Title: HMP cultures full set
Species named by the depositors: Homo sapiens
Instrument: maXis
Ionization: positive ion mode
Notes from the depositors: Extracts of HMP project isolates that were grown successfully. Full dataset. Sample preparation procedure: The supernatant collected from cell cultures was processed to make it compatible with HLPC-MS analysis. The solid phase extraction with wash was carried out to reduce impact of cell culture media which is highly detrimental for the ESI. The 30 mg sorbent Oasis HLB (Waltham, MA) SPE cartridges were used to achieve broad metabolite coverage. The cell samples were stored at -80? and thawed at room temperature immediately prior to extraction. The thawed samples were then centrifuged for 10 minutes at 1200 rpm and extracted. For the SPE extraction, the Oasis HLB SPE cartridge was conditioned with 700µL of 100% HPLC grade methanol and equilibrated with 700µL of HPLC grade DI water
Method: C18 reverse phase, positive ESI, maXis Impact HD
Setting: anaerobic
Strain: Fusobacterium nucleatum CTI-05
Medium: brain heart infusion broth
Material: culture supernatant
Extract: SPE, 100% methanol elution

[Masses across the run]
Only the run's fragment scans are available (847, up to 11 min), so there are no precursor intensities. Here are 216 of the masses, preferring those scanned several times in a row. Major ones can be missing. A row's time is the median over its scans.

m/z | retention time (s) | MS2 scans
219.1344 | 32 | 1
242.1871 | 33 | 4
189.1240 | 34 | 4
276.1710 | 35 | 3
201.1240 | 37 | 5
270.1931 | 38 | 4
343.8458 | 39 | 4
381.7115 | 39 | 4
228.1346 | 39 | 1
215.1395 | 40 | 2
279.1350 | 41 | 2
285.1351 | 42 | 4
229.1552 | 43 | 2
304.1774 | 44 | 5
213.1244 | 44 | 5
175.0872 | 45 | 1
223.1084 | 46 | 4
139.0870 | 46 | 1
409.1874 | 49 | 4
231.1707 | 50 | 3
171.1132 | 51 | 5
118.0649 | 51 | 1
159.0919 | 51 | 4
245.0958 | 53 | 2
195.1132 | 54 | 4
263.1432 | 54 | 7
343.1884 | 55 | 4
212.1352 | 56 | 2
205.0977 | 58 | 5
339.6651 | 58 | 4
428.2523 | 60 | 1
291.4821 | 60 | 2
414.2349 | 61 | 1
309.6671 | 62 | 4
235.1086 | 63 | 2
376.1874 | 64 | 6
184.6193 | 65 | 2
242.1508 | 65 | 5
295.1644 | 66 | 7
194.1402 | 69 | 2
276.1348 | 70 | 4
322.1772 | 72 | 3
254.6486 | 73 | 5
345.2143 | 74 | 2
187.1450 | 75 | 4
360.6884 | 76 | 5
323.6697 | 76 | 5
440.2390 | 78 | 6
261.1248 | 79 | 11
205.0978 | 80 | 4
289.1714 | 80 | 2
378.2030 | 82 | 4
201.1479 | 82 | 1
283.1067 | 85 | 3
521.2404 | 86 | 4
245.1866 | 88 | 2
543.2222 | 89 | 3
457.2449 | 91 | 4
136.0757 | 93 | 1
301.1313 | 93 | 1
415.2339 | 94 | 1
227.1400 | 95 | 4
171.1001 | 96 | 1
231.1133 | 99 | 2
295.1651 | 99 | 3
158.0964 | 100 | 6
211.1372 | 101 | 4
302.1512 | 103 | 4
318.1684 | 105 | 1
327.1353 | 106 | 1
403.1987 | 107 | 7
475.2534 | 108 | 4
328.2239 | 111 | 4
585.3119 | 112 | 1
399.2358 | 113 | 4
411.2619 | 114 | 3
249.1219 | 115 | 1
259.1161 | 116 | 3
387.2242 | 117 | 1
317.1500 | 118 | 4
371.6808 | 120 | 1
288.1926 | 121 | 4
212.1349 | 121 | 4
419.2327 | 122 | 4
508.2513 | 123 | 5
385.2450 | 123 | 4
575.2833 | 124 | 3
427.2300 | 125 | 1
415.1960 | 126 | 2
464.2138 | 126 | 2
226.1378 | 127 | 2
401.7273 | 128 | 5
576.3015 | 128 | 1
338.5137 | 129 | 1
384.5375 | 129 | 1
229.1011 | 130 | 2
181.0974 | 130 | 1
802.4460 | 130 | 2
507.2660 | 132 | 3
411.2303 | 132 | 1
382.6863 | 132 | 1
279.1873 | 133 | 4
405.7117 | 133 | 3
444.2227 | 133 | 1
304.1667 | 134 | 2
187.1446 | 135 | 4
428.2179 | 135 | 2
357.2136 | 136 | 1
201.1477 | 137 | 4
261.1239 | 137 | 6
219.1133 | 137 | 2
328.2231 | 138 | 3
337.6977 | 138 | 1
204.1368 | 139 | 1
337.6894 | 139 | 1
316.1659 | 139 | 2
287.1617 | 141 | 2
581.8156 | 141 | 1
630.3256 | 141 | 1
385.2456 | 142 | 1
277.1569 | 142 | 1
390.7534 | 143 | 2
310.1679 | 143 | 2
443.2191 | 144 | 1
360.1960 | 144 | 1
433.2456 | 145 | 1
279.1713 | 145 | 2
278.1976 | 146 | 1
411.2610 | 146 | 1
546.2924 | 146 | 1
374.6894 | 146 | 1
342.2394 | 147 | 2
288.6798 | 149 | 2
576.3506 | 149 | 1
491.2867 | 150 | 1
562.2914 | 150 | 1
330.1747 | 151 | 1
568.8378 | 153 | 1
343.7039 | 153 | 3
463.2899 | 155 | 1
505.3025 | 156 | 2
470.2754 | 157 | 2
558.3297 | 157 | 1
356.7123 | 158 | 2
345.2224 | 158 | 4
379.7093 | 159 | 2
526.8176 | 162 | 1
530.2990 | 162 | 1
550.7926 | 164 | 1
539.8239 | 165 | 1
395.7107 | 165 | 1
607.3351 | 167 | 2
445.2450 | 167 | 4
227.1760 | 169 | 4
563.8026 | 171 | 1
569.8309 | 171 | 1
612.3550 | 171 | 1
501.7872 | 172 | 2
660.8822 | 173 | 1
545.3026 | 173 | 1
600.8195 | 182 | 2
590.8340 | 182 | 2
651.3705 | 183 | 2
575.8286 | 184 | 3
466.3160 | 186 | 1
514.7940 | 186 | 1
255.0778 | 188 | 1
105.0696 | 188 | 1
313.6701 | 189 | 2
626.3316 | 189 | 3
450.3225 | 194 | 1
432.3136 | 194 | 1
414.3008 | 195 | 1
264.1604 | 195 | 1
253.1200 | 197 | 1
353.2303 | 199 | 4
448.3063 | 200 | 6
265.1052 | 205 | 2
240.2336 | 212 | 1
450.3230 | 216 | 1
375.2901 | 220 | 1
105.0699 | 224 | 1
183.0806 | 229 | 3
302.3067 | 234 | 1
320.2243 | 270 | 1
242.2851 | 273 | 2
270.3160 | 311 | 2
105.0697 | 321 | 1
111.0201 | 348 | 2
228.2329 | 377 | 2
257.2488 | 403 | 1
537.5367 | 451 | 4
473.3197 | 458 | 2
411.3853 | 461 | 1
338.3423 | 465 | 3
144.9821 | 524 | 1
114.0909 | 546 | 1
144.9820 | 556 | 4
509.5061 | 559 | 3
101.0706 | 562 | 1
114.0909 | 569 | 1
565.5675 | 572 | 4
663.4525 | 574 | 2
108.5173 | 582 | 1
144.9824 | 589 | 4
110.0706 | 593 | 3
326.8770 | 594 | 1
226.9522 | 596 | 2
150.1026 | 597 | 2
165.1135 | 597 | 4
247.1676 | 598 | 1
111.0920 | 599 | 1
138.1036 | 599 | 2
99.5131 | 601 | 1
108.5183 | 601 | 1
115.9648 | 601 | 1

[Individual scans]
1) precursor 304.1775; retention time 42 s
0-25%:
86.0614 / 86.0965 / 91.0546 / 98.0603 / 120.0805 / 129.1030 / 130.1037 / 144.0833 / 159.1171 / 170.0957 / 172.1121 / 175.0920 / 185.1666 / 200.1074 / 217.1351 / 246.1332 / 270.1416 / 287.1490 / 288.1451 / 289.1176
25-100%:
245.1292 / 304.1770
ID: [M+H]+ of C15H21N5O2; probably N=C(N)NCCCC1NC(=O)C(Cc2ccccc2)NC1=O or a near isomer. Confidence 0.74.
Annotated peaks:
304.1770 = precursor
288.1451 = C14H18N5O2+
287.1490 = C15H19N4O2+
245.1292 = C14H17N2O2+
217.1351 = C13H17N2O+
200.1074 = C13H14NO+
172.1121 = C12H14N+
170.0957 = C12H12N+
159.1171 = C12H15+
129.1030 = C6H13N2O+
98.0603 = C5H8NO+
91.0546 = C7H7+
86.0965 = C5H12N+

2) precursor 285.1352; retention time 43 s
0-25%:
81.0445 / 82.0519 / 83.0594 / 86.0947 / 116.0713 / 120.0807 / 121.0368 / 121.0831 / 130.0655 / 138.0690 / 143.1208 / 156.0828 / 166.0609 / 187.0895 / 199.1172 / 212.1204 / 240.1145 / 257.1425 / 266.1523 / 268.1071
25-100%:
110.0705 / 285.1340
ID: Tentatively CYCLO(-HIS-PHE), O=C1NC(Cc2cnc[nH]2)C(=O)NC1Cc1ccccc1 or a related isomer (C15H16N4O2, [M+H]+). Confidence 0.69.
Annotated peaks:
285.1340 = precursor
268.1071 = C15H14N3O2+
240.1145 = C14H14N3O+
166.0609 = C7H8N3O2+
110.0705 = C5H8N3+
83.0594 = C4H7N2+

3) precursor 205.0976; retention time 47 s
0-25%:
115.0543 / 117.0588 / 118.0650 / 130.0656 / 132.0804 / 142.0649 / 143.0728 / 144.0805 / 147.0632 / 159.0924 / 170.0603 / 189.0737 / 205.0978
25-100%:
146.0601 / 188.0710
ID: Neutral formula C11H12N2O2 ([M+H]+); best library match Tryptophan, SMILES c1ccc2c(CC(N)C(=O)O)c[nH]c2c1. Could also be O=C(O)CNCc1c[nH]c2ccccc12.
Annotated peaks:
205.0978 = precursor
188.0710 = C11H10NO2+
170.0603 = C11H8NO+
159.0924 = C10H11N2+
146.0601 = C9H8NO+
144.0805 = C10H10N+
142.0649 = C10H8N+
132.0804 = C9H10N+
130.0656 = C9H8N+
118.0650 = C8H8N+
115.0543 = C9H7+

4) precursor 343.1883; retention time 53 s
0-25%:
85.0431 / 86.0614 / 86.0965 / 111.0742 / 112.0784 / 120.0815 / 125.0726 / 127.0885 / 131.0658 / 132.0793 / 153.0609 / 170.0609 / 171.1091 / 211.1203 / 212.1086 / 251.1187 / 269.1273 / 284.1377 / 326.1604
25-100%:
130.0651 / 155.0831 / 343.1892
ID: Tentatively NC(N)=NCCCC1NC(=O)C(Cc2c[nH]c3ccccc23)NC1=O or a related isomer (C17H22N6O2, [M+H]+). This scan alone may not settle the call. Confidence 0.56.
Annotated peaks:
343.1892 = precursor
326.1604 = C17H20N5O2+
212.1086 = C14H14NO+
211.1203 = C9H15N4O2+
170.0609 = C11H8NO+
130.0651 = C9H8N+
86.0965 = C5H12N+

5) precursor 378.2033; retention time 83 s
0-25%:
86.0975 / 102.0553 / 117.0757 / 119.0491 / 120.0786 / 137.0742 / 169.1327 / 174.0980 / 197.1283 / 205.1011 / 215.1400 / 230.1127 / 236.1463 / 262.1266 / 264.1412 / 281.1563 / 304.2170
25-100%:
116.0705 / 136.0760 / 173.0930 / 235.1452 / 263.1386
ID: Tentatively Tyr-Val-Pro, CC(C)C(NC(=O)C(N)Cc1ccc(O)cc1)C(=O)N1CCCC1C(=O)O or a related isomer (C19H27N3O5, [M+H]+). Confidence 0.66.
Annotated peaks:
263.1386 = C14H19N2O3+
235.1452 = C13H19N2O2+
230.1127 = C9H16N3O4+
215.1400 = C10H19N2O3+
205.1011 = C16H13+
197.1283 = C10H17N2O2+
173.0930 = C7H13N2O3+
169.1327 = C9H17N2O+
136.0760 = C8H10NO+
116.0705 = C5H10NO2+
102.0553 = C4H8NO2+
86.0975 = C5H12N+

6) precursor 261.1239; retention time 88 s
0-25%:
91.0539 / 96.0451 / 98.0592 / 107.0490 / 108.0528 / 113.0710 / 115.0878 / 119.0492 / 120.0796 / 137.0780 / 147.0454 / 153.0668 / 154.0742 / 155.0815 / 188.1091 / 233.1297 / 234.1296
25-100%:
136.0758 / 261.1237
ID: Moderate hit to cyclo(tyrosyl-prolyl), c1cc(O)ccc1CC1N=C(O)C2CCCN2C1=O; C14H16N2O3 as [M+H]+. The formula is firmer than the structure.
Annotated peaks:
261.1237 = precursor
233.1297 = C13H17N2O2+
155.0815 = C7H11N2O2+
154.0742 = C7H10N2O2+•
153.0668 = C7H9N2O2+
136.0758 = C8H10NO+
119.0492 = C8H7O+
113.0710 = C5H9N2O+
107.0490 = C7H7O+
98.0592 = C5H8NO+
91.0539 = C7H7+

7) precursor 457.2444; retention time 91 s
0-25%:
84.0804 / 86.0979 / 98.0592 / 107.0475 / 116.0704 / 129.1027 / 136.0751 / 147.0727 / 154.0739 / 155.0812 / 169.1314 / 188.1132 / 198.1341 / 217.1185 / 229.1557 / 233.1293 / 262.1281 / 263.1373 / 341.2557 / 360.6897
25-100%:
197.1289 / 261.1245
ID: Tentatively Mabetailiamide, CC(C)C1NC(=O)C2CCCN2C(=O)C(Cc2ccc(O)cc2)NC(=O)C2CCCN2C1=O or a related isomer (C24H32N4O5, [M+H]+). Confidence 0.58. Class: Carboxylic acids and derivatives.
Annotated peaks:
261.1245 = C14H17N2O3+
229.1557 = C11H21N2O3+
197.1289 = C10H17N2O2+
155.0812 = C7H11N2O2+
136.0751 = C8H10NO+
129.1027 = C6H13N2O+
84.0804 = C5H10N+

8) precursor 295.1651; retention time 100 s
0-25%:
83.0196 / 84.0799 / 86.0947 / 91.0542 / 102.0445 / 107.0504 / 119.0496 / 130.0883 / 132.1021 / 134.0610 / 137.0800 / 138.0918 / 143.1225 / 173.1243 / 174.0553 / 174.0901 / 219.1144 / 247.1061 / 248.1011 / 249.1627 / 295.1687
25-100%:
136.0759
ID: C15H22N2O4, [M+H]+: H-Tyr-Leu-OH or an isomer (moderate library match). CC(C)CC(NC(=O)C(N)Cc1ccc(O)cc1)C(=O)O The isomer H-Tyr-Ile-OH (CCC(C)C(NC(=O)C(N)Cc1ccc(O)cc1)C(=O)O) fits about as well.
Annotated peaks:
295.1687 = precursor
136.0759 = C8H10NO+
132.1021 = C6H14NO2+
119.0496 = C8H7O+
91.0542 = C7H7+

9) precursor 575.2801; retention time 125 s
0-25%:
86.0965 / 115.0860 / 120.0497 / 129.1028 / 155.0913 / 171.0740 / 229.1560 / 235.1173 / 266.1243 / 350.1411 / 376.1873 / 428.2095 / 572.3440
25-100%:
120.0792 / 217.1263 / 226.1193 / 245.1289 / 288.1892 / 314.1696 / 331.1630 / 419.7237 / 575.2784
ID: Tentatively NC(=O)CCC(NC(=O)C1CCCN1C(=O)C1CCCN1C(=O)C(N)Cc1ccccc1)C(=O)NC(CO)C(=O)O or a related isomer (C27H38N6O8, [M+H]+). This scan alone may not settle the call. Confidence 0.70.
Annotated peaks:
575.2784 = precursor
376.1873 = C19H26N3O5+
245.1289 = C14H17N2O2+
229.1560 = C11H21N2O3+
226.1193 = C10H16N3O3+
171.0740 = C5H9N5O2+•
129.1028 = C6H13N2O+
115.0860 = C5H11N2O+
86.0965 = C5H12N+

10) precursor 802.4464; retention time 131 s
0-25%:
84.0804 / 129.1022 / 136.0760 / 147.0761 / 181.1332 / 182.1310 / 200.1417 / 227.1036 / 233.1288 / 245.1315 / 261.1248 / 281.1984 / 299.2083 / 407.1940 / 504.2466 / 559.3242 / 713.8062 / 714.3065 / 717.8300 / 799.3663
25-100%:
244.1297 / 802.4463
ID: Tentatively CC(NC(=O)C(N)CCCCN)C(=O)NC(C(=O)N1CCCC1C(=O)NC(Cc1ccc(O)cc1)C(=O)N1CCCC1C(=O)NC(CCC(N)=O)C(=O)O)C(C)C or a related isomer (C38H59N9O10, [M+H]+). Confidence 0.55. Class: Carboxylic acids and derivatives.
Annotated peaks:
802.4463 = precursor
299.2083 = C14H27N4O3+
281.1984 = C14H25N4O2+
233.1288 = C13H17N2O2+
181.1332 = C10H17N2O+
147.0761 = C5H11N2O3+
136.0760 = C8H10NO+
129.1022 = C6H13N2O+
84.0804 = C5H10N+

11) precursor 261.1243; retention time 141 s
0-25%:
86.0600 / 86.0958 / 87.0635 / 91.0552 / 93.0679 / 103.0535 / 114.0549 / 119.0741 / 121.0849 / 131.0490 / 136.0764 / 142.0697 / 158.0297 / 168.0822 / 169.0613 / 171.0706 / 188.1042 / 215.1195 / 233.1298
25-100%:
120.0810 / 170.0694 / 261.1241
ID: Formula C14H16N2O3, ion [M+H]+. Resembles cyclo(Phe-4-Hyp) (O=C1NC(Cc2ccccc2)C(=O)N2CC(O)CC12) but not peak for peak; possibly an isomer.
Annotated peaks:
261.1241 = precursor
233.1298 = C13H17N2O2+
215.1195 = C13H15N2O+
170.0694 = C7H10N2O3+•
131.0490 = C9H7O+
114.0549 = C5H8NO2+
103.0535 = C8H7+

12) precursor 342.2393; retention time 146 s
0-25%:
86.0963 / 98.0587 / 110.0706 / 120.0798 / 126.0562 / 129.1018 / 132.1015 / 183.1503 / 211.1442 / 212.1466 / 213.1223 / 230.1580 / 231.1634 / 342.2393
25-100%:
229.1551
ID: Level 2: diprotin A | C17H31N3O4 | [M+H]+ | CCC(C)C(N)C(=O)N1CCCC1C(=O)NC(C(=O)O)C(C)CC Stereochemistry is not determined.
Annotated peaks:
342.2393 = precursor
229.1551 = C11H21N2O3+
211.1442 = C11H19N2O2+
183.1503 = C10H19N2O+
132.1015 = C6H14NO2+
126.0562 = C6H8NO2+
86.0963 = C5H12N+

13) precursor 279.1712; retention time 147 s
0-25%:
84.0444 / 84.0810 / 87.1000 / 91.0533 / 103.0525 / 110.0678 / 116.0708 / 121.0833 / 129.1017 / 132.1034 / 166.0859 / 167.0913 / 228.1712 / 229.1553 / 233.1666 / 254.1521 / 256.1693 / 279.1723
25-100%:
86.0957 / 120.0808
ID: Putatively H-Leu-Phe-OH (C15H22N2O3, [M+H]+): CC(C)CC(N)C(=O)NC(Cc1ccccc1)C(=O)O Could also be H-Phe-Leu-OH (CC(C)CC(NC(=O)C(N)Cc1ccccc1)C(=O)O).
Annotated peaks:
279.1723 = precursor
166.0859 = C9H12NO2+
86.0957 = C5H12N+
84.0810 = C5H10N+

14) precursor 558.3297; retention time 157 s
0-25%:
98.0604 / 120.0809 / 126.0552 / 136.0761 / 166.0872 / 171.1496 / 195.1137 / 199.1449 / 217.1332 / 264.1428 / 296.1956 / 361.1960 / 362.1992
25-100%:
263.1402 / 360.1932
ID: [M+H]+ of C29H43N5O6; probably CC(C)C(N)C(=O)NC(C(=O)N1CCCC1C(=O)N1CCCC1C(=O)NC(Cc1ccccc1)C(=O)O)C(C)C or a near isomer. Confidence 0.78.
Annotated peaks:
360.1932 = C19H26N3O4+
263.1402 = C14H19N2O3+

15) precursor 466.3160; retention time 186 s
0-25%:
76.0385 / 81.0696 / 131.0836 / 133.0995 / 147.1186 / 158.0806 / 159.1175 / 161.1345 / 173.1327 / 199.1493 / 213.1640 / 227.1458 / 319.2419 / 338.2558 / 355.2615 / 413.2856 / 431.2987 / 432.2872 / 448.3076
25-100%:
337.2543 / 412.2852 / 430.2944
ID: Tentatively glycohyocholic acid, CC(CCC(=O)NCC(=O)O)C1CCC2C3C(O)C(O)C4CC(O)CCC4(C)C3CCC12C (C26H43NO6, [M+H]+). Confidence 0.66. Class: Steroids and steroid derivatives.
Structure candidates for C26H43NO6 [M+H]+, most likely first:
glycohyocholic acid, CC(CCC(=O)NCC(=O)O)C1CCC2C3C(O)C(O)C4CC(O)CCC4(C)C3CCC12C (66%)
none of these (34%)
Annotated peaks:
448.3076 = C26H42NO5+
430.2944 = C26H40NO4+
412.2852 = C26H38NO3+
355.2615 = C24H35O2+
337.2543 = C24H33O+
319.2419 = C24H31+
199.1493 = C15H19+
159.1175 = C12H15+
158.0806 = C7H12NO3+
76.0385 = C2H6NO2+

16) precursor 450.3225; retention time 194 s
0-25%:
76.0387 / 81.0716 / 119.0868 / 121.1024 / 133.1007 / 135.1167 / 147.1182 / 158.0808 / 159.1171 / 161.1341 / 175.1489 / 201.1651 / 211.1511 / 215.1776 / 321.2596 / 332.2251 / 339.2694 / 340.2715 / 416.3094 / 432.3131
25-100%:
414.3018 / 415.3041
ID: Glycoursodeoxycholic acid, CC(CCC(=O)NCC(=O)O)C1CCC2C3C(O)CC4CC(O)CCC4(C)C3CCC12C or a close isomer (C26H43NO5, [M+H]+). Confidence 0.97.
Annotated peaks:
432.3131 = C26H42NO4+
414.3018 = C26H40NO3+
339.2694 = C24H35O+
321.2596 = C24H33+
201.1651 = C15H21+
175.1489 = C13H19+
158.0808 = C7H12NO3+
119.0868 = C9H11+
76.0387 = C2H6NO2+

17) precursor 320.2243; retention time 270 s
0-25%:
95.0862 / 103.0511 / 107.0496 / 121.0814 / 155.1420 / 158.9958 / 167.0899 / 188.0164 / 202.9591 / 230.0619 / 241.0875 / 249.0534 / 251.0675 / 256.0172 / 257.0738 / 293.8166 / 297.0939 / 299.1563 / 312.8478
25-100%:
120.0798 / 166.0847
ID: Tentatively Phe-C10:0, CCCCCCCCCC(=O)NC(Cc1ccccc1)C(=O)O or a related isomer (C19H29NO3, [M+H]+). Confidence 0.70. Class: Carboxylic acids and derivatives. This scan alone may not settle the call.
Structure candidates for C19H29NO3 [M+H]+, most likely first:
Phe-C10:0, CCCCCCCCCC(=O)NC(Cc1ccccc1)C(=O)O (38%)
2-(3,7-dimethyloctanoylamino)-3-phenylpropanoic acid, CC(C)CCCC(C)CC(=O)NC(Cc1ccccc1)C(=O)O (11%)
none of these (51%)
Annotated peaks:
155.1420 = C10H19O+
107.0496 = C7H7O+
95.0862 = C7H11+

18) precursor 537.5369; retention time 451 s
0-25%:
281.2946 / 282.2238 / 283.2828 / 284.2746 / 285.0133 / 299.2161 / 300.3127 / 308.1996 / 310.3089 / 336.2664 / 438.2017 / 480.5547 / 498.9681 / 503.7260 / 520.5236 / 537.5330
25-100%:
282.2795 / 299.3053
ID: Tentatively N-[2-(hexadecanoylamino)ethyl]hexadecanamide, CCCCCCCCCCCCCCCC(=O)NCCNC(=O)CCCCCCCCCCCCCCC or a related isomer (C34H68N2O2, [M+H]+). Confidence 0.68. Class: Fatty Acyls.
Annotated peaks:
537.5330 = precursor
299.3053 = C18H39N2O+
282.2795 = C18H36NO+
281.2946 = C18H37N2+

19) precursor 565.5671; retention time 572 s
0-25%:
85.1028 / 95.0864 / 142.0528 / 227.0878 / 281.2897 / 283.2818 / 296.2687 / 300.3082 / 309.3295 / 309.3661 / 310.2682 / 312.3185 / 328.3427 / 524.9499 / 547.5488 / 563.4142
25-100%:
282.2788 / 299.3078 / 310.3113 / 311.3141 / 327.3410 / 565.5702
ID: [M+H]+ of C36H72N2O2; probably N-[2-(hexadecanoylamino)ethyl]octadecanamide, CCCCCCCCCCCCCCCCCC(=O)NCCNC(=O)CCCCCCCCCCCCCCC or a near isomer. This scan alone may not settle the call. Confidence 0.74.
Annotated peaks:
565.5702 = precursor
310.3113 = C20H40NO+
299.3078 = C18H39N2O+
282.2788 = C18H36NO+

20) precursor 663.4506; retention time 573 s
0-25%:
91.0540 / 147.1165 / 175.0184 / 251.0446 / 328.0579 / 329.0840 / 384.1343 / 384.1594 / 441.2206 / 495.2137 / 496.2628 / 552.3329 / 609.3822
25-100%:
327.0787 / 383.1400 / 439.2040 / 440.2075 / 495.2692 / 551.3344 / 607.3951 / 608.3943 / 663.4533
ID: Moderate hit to Tris(2,4-di-tert-butylphenyl)phosphate, CC(C)(C)c1ccc(OP(=O)(Oc2ccc(C(C)(C)C)cc2C(C)(C)C)Oc2ccc(C(C)(C)C)cc2C(C)(C)C)c(C(C)(C)C)c1; C42H63O4P as [M+H]+. The formula is firmer than the structure.
Annotated peaks:
663.4533 = precursor
608.3943 = C38H57O4P+•
607.3951 = C38H56O4P+
552.3329 = C34H49O4P+•
495.2692 = C30H40O4P+
439.2040 = C26H32O4P+
383.1400 = C22H24O4P+

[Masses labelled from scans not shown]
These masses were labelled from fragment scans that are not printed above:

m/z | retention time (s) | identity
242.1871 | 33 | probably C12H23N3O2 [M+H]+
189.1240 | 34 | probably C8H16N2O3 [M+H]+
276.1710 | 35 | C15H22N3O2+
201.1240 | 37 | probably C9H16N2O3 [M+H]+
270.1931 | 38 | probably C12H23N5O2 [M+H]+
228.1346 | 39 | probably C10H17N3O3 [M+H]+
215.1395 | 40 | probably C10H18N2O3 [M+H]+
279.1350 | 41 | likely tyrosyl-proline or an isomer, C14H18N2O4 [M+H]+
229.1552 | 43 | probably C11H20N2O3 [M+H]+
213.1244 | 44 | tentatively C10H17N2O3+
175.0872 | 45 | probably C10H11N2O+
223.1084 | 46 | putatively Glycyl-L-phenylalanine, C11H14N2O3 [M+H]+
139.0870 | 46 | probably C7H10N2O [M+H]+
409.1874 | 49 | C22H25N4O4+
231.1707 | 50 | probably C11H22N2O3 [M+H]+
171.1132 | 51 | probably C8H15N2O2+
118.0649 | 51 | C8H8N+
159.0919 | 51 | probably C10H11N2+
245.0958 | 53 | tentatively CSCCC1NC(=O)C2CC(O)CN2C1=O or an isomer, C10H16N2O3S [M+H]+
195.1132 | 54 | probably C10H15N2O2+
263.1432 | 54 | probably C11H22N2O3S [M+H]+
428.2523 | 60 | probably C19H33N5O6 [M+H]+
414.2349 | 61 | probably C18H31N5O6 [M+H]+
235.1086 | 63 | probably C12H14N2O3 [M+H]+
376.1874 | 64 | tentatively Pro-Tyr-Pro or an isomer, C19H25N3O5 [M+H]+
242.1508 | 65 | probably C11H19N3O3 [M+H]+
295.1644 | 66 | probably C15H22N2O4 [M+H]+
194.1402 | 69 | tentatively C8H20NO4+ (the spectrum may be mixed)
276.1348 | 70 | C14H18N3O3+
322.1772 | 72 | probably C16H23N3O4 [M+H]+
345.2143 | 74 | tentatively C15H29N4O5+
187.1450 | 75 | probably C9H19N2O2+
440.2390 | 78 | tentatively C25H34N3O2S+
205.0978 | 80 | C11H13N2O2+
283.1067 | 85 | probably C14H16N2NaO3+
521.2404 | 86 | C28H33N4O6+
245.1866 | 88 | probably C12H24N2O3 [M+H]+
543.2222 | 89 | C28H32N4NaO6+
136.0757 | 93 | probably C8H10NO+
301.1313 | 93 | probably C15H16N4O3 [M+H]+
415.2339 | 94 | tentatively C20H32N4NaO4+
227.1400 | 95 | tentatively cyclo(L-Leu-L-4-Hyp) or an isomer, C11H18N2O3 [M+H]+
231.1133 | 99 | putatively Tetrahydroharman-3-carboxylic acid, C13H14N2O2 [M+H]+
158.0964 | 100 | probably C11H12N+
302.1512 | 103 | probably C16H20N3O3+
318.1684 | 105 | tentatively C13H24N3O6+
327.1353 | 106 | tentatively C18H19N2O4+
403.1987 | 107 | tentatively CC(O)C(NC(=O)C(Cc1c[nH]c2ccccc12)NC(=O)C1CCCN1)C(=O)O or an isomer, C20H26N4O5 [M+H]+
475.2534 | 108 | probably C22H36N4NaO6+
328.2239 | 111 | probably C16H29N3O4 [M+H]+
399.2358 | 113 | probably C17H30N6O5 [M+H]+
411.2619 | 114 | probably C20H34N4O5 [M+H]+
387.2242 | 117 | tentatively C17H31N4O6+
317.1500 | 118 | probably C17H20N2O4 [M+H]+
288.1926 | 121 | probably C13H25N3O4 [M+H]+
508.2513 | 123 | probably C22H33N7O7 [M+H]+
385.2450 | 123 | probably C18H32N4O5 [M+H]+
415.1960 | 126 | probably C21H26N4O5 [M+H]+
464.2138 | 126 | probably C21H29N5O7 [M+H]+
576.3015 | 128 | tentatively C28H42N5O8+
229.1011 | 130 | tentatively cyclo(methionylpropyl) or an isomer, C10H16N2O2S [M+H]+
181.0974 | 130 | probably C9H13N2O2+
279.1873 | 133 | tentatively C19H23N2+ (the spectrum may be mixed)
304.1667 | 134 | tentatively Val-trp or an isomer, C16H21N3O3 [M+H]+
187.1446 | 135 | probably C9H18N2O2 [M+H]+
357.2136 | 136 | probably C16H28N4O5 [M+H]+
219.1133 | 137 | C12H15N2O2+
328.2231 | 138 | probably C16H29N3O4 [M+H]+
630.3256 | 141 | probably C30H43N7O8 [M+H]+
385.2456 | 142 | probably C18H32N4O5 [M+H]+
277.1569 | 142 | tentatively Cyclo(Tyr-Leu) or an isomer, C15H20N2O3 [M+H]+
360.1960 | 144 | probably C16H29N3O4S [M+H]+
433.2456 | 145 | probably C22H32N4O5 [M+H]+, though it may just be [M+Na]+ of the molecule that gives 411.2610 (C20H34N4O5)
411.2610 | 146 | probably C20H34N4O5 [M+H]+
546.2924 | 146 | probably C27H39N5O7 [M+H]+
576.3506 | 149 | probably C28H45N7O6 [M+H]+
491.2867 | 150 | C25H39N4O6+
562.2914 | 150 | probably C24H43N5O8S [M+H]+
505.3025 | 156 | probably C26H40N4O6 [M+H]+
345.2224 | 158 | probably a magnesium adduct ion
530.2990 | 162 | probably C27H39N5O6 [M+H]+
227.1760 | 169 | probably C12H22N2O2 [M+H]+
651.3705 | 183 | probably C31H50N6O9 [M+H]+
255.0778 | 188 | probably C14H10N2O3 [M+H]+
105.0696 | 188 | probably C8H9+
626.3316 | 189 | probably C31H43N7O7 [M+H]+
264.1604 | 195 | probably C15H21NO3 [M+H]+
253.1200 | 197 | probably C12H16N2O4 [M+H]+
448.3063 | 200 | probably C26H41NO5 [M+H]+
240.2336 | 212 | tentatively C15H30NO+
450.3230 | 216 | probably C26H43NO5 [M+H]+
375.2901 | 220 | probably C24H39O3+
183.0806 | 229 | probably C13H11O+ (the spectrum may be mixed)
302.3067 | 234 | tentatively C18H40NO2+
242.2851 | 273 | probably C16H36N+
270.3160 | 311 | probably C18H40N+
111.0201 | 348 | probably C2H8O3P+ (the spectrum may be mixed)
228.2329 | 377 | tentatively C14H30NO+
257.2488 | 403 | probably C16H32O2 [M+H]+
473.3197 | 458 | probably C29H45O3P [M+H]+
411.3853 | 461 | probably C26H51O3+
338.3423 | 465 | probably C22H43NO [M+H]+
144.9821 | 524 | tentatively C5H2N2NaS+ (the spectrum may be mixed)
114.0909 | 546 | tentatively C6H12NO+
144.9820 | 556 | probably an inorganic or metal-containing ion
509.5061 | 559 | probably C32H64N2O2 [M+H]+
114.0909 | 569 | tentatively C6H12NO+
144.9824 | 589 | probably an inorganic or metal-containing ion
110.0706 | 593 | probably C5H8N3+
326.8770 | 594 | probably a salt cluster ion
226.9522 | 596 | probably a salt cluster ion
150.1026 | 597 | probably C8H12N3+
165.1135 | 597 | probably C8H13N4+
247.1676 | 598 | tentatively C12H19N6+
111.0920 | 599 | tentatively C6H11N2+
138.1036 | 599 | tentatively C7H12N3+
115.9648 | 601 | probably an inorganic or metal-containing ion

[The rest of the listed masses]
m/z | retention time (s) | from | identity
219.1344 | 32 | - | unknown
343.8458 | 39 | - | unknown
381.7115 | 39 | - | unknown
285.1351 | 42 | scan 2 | tentatively CYCLO(-HIS-PHE) or an isomer, C15H16N4O2 [M+H]+
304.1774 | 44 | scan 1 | likely N=C(N)NCCCC1NC(=O)C(Cc2ccccc2)NC1=O or an isomer, C15H21N5O2 [M+H]+
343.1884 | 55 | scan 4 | tentatively NC(N)=NCCCC1NC(=O)C(Cc2c[nH]c3ccccc23)NC1=O or an isomer, C17H22N6O2 [M+H]+
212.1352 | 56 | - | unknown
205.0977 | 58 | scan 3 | putatively Tryptophan or an isomer, C11H12N2O2 [M+H]+
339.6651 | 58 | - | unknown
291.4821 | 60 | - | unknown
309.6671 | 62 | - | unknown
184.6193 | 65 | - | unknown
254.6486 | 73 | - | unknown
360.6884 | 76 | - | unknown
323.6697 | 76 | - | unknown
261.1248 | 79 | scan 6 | tentatively cyclo(tyrosyl-prolyl) or an isomer, C14H16N2O3 [M+H]+
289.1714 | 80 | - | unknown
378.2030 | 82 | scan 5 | tentatively Tyr-Val-Pro or an isomer, C19H27N3O5 [M+H]+
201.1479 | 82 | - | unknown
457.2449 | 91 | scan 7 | tentatively Mabetailiamide or an isomer, C24H32N4O5 [M+H]+
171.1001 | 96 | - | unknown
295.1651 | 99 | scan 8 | tentatively H-Tyr-Leu-OH or an isomer, C15H22N2O4 [M+H]+
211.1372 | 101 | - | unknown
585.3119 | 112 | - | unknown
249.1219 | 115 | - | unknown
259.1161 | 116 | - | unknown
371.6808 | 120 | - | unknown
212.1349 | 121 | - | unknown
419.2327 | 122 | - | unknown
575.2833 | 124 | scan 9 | tentatively NC(=O)CCC(NC(=O)C1CCCN1C(=O)C1CCCN1C(=O)C(N)Cc1ccccc1)C(=O)NC(CO)C(=O)O or an isomer, C27H38N6O8 [M+H]+
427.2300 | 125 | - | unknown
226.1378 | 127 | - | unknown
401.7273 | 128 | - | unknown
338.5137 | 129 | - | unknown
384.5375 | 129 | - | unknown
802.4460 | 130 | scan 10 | tentatively CC(NC(=O)C(N)CCCCN)C(=O)NC(C(=O)N1CCCC1C(=O)NC(Cc1ccc(O)cc1)C(=O)N1CCCC1C(=O)NC(CCC(N)=O)C(=O)O)C(C)C or an isomer, C38H59N9O10 [M+H]+
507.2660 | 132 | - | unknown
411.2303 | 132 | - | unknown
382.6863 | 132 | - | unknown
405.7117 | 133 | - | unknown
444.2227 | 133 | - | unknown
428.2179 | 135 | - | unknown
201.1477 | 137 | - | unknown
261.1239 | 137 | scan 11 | tentatively cyclo(Phe-4-Hyp) or an isomer, C14H16N2O3 [M+H]+
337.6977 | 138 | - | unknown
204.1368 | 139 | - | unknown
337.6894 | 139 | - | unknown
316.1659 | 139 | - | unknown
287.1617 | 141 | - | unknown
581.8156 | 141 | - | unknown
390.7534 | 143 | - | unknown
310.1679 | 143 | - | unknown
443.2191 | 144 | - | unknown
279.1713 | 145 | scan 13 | putatively H-Leu-Phe-OH or an isomer, C15H22N2O3 [M+H]+
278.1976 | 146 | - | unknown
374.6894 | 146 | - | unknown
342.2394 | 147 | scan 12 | putatively diprotin A or an isomer, C17H31N3O4 [M+H]+
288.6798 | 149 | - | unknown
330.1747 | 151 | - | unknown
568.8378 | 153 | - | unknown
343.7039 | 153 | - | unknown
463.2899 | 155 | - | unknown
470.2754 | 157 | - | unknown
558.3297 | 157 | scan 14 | likely CC(C)C(N)C(=O)NC(C(=O)N1CCCC1C(=O)N1CCCC1C(=O)NC(Cc1ccccc1)C(=O)O)C(C)C or an isomer, C29H43N5O6 [M+H]+
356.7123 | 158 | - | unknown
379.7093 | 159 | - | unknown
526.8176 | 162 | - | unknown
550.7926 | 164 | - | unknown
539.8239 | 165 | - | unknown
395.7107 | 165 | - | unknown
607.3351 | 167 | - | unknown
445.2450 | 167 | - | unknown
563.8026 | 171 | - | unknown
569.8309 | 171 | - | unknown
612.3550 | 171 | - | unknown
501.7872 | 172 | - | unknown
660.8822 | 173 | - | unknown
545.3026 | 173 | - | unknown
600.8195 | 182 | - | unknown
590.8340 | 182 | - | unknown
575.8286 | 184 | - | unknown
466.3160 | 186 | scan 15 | tentatively glycohyocholic acid, C26H43NO6 [M+H]+
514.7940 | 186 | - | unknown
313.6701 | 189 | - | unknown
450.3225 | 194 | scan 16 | Glycoursodeoxycholic acid or an isomer, C26H43NO5 [M+H]+
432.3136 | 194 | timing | probably [M+H-H2O]+ of the molecule that gives 450.3225 (Glycoursodeoxycholic acid or an isomer)
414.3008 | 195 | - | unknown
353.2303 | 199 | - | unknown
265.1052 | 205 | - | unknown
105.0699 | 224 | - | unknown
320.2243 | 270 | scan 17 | tentatively Phe-C10:0 or an isomer, C19H29NO3 [M+H]+
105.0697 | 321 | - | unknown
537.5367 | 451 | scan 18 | tentatively N-[2-(hexadecanoylamino)ethyl]hexadecanamide or an isomer, C34H68N2O2 [M+H]+, usually a lab contaminant
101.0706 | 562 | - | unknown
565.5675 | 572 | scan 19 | likely N-[2-(hexadecanoylamino)ethyl]octadecanamide or an isomer, C36H72N2O2 [M+H]+, usually a lab contaminant
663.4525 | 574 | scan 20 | tentatively Tris(2,4-di-tert-butylphenyl)phosphate or an isomer, C42H63O4P [M+H]+, usually a lab contaminant
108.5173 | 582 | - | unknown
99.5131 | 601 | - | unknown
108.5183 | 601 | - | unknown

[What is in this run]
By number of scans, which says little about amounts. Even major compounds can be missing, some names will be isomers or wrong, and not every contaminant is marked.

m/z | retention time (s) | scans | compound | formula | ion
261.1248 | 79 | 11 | tentatively cyclo(tyrosyl-prolyl) or an isomer | C14H16N2O3 | [M+H]+
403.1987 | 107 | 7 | tentatively CC(O)C(NC(=O)C(Cc1c[nH]c2ccccc12)NC(=O)C1CCCN1)C(=O)O or an isomer | C20H26N4O5 | [M+H]+
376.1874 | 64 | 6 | tentatively Pro-Tyr-Pro or an isomer | C19H25N3O5 | [M+H]+
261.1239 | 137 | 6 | tentatively cyclo(Phe-4-Hyp) or an isomer | C14H16N2O3 | [M+H]+
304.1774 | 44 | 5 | likely N=C(N)NCCCC1NC(=O)C(Cc2ccccc2)NC1=O or an isomer | C15H21N5O2 | [M+H]+
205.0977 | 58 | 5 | putatively Tryptophan or an isomer | C11H12N2O2 | [M+H]+
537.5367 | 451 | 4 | tentatively N-[2-(hexadecanoylamino)ethyl]hexadecanamide or an isomer, usually a lab contaminant | C34H68N2O2 | [M+H]+
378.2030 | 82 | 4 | tentatively Tyr-Val-Pro or an isomer | C19H27N3O5 | [M+H]+
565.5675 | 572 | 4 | likely N-[2-(hexadecanoylamino)ethyl]octadecanamide or an isomer, usually a lab contaminant | C36H72N2O2 | [M+H]+
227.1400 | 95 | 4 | tentatively cyclo(L-Leu-L-4-Hyp) or an isomer | C11H18N2O3 | [M+H]+
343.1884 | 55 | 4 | tentatively NC(N)=NCCCC1NC(=O)C(Cc2c[nH]c3ccccc23)NC1=O or an isomer | C17H22N6O2 | [M+H]+
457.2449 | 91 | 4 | tentatively Mabetailiamide or an isomer | C24H32N4O5 | [M+H]+
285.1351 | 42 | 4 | tentatively CYCLO(-HIS-PHE) or an isomer | C15H16N4O2 | [M+H]+
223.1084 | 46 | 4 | putatively Glycyl-L-phenylalanine | C11H14N2O3 | [M+H]+
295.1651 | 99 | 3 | tentatively H-Tyr-Leu-OH or an isomer | C15H22N2O4 | [M+H]+
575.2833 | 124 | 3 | tentatively NC(=O)CCC(NC(=O)C1CCCN1C(=O)C1CCCN1C(=O)C(N)Cc1ccccc1)C(=O)NC(CO)C(=O)O or an isomer | C27H38N6O8 | [M+H]+
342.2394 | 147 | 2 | putatively diprotin A or an isomer | C17H31N3O4 | [M+H]+
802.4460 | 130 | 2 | tentatively CC(NC(=O)C(N)CCCCN)C(=O)NC(C(=O)N1CCCC1C(=O)NC(Cc1ccc(O)cc1)C(=O)N1CCCC1C(=O)NC(CCC(N)=O)C(=O)O)C(C)C or an isomer | C38H59N9O10 | [M+H]+
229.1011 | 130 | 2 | tentatively cyclo(methionylpropyl) or an isomer | C10H16N2O2S | [M+H]+
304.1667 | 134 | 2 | tentatively Val-trp or an isomer | C16H21N3O3 | [M+H]+
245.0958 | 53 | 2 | tentatively CSCCC1NC(=O)C2CC(O)CN2C1=O or an isomer | C10H16N2O3S | [M+H]+
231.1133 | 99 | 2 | putatively Tetrahydroharman-3-carboxylic acid | C13H14N2O2 | [M+H]+
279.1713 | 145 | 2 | putatively H-Leu-Phe-OH or an isomer | C15H22N2O3 | [M+H]+
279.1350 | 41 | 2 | likely tyrosyl-proline or an isomer | C14H18N2O4 | [M+H]+
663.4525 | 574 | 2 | tentatively Tris(2,4-di-tert-butylphenyl)phosphate or an isomer, usually a lab contaminant | C42H63O4P | [M+H]+
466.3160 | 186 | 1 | tentatively glycohyocholic acid | C26H43NO6 | [M+H]+
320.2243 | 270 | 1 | tentatively Phe-C10:0 or an isomer | C19H29NO3 | [M+H]+
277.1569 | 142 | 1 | tentatively Cyclo(Tyr-Leu) or an isomer | C15H20N2O3 | [M+H]+
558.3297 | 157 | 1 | likely CC(C)C(N)C(=O)NC(C(=O)N1CCCC1C(=O)N1CCCC1C(=O)NC(Cc1ccccc1)C(=O)O)C(C)C or an isomer | C29H43N5O6 | [M+H]+
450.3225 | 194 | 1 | Glycoursodeoxycholic acid or an isomer | C26H43NO5 | [M+H]+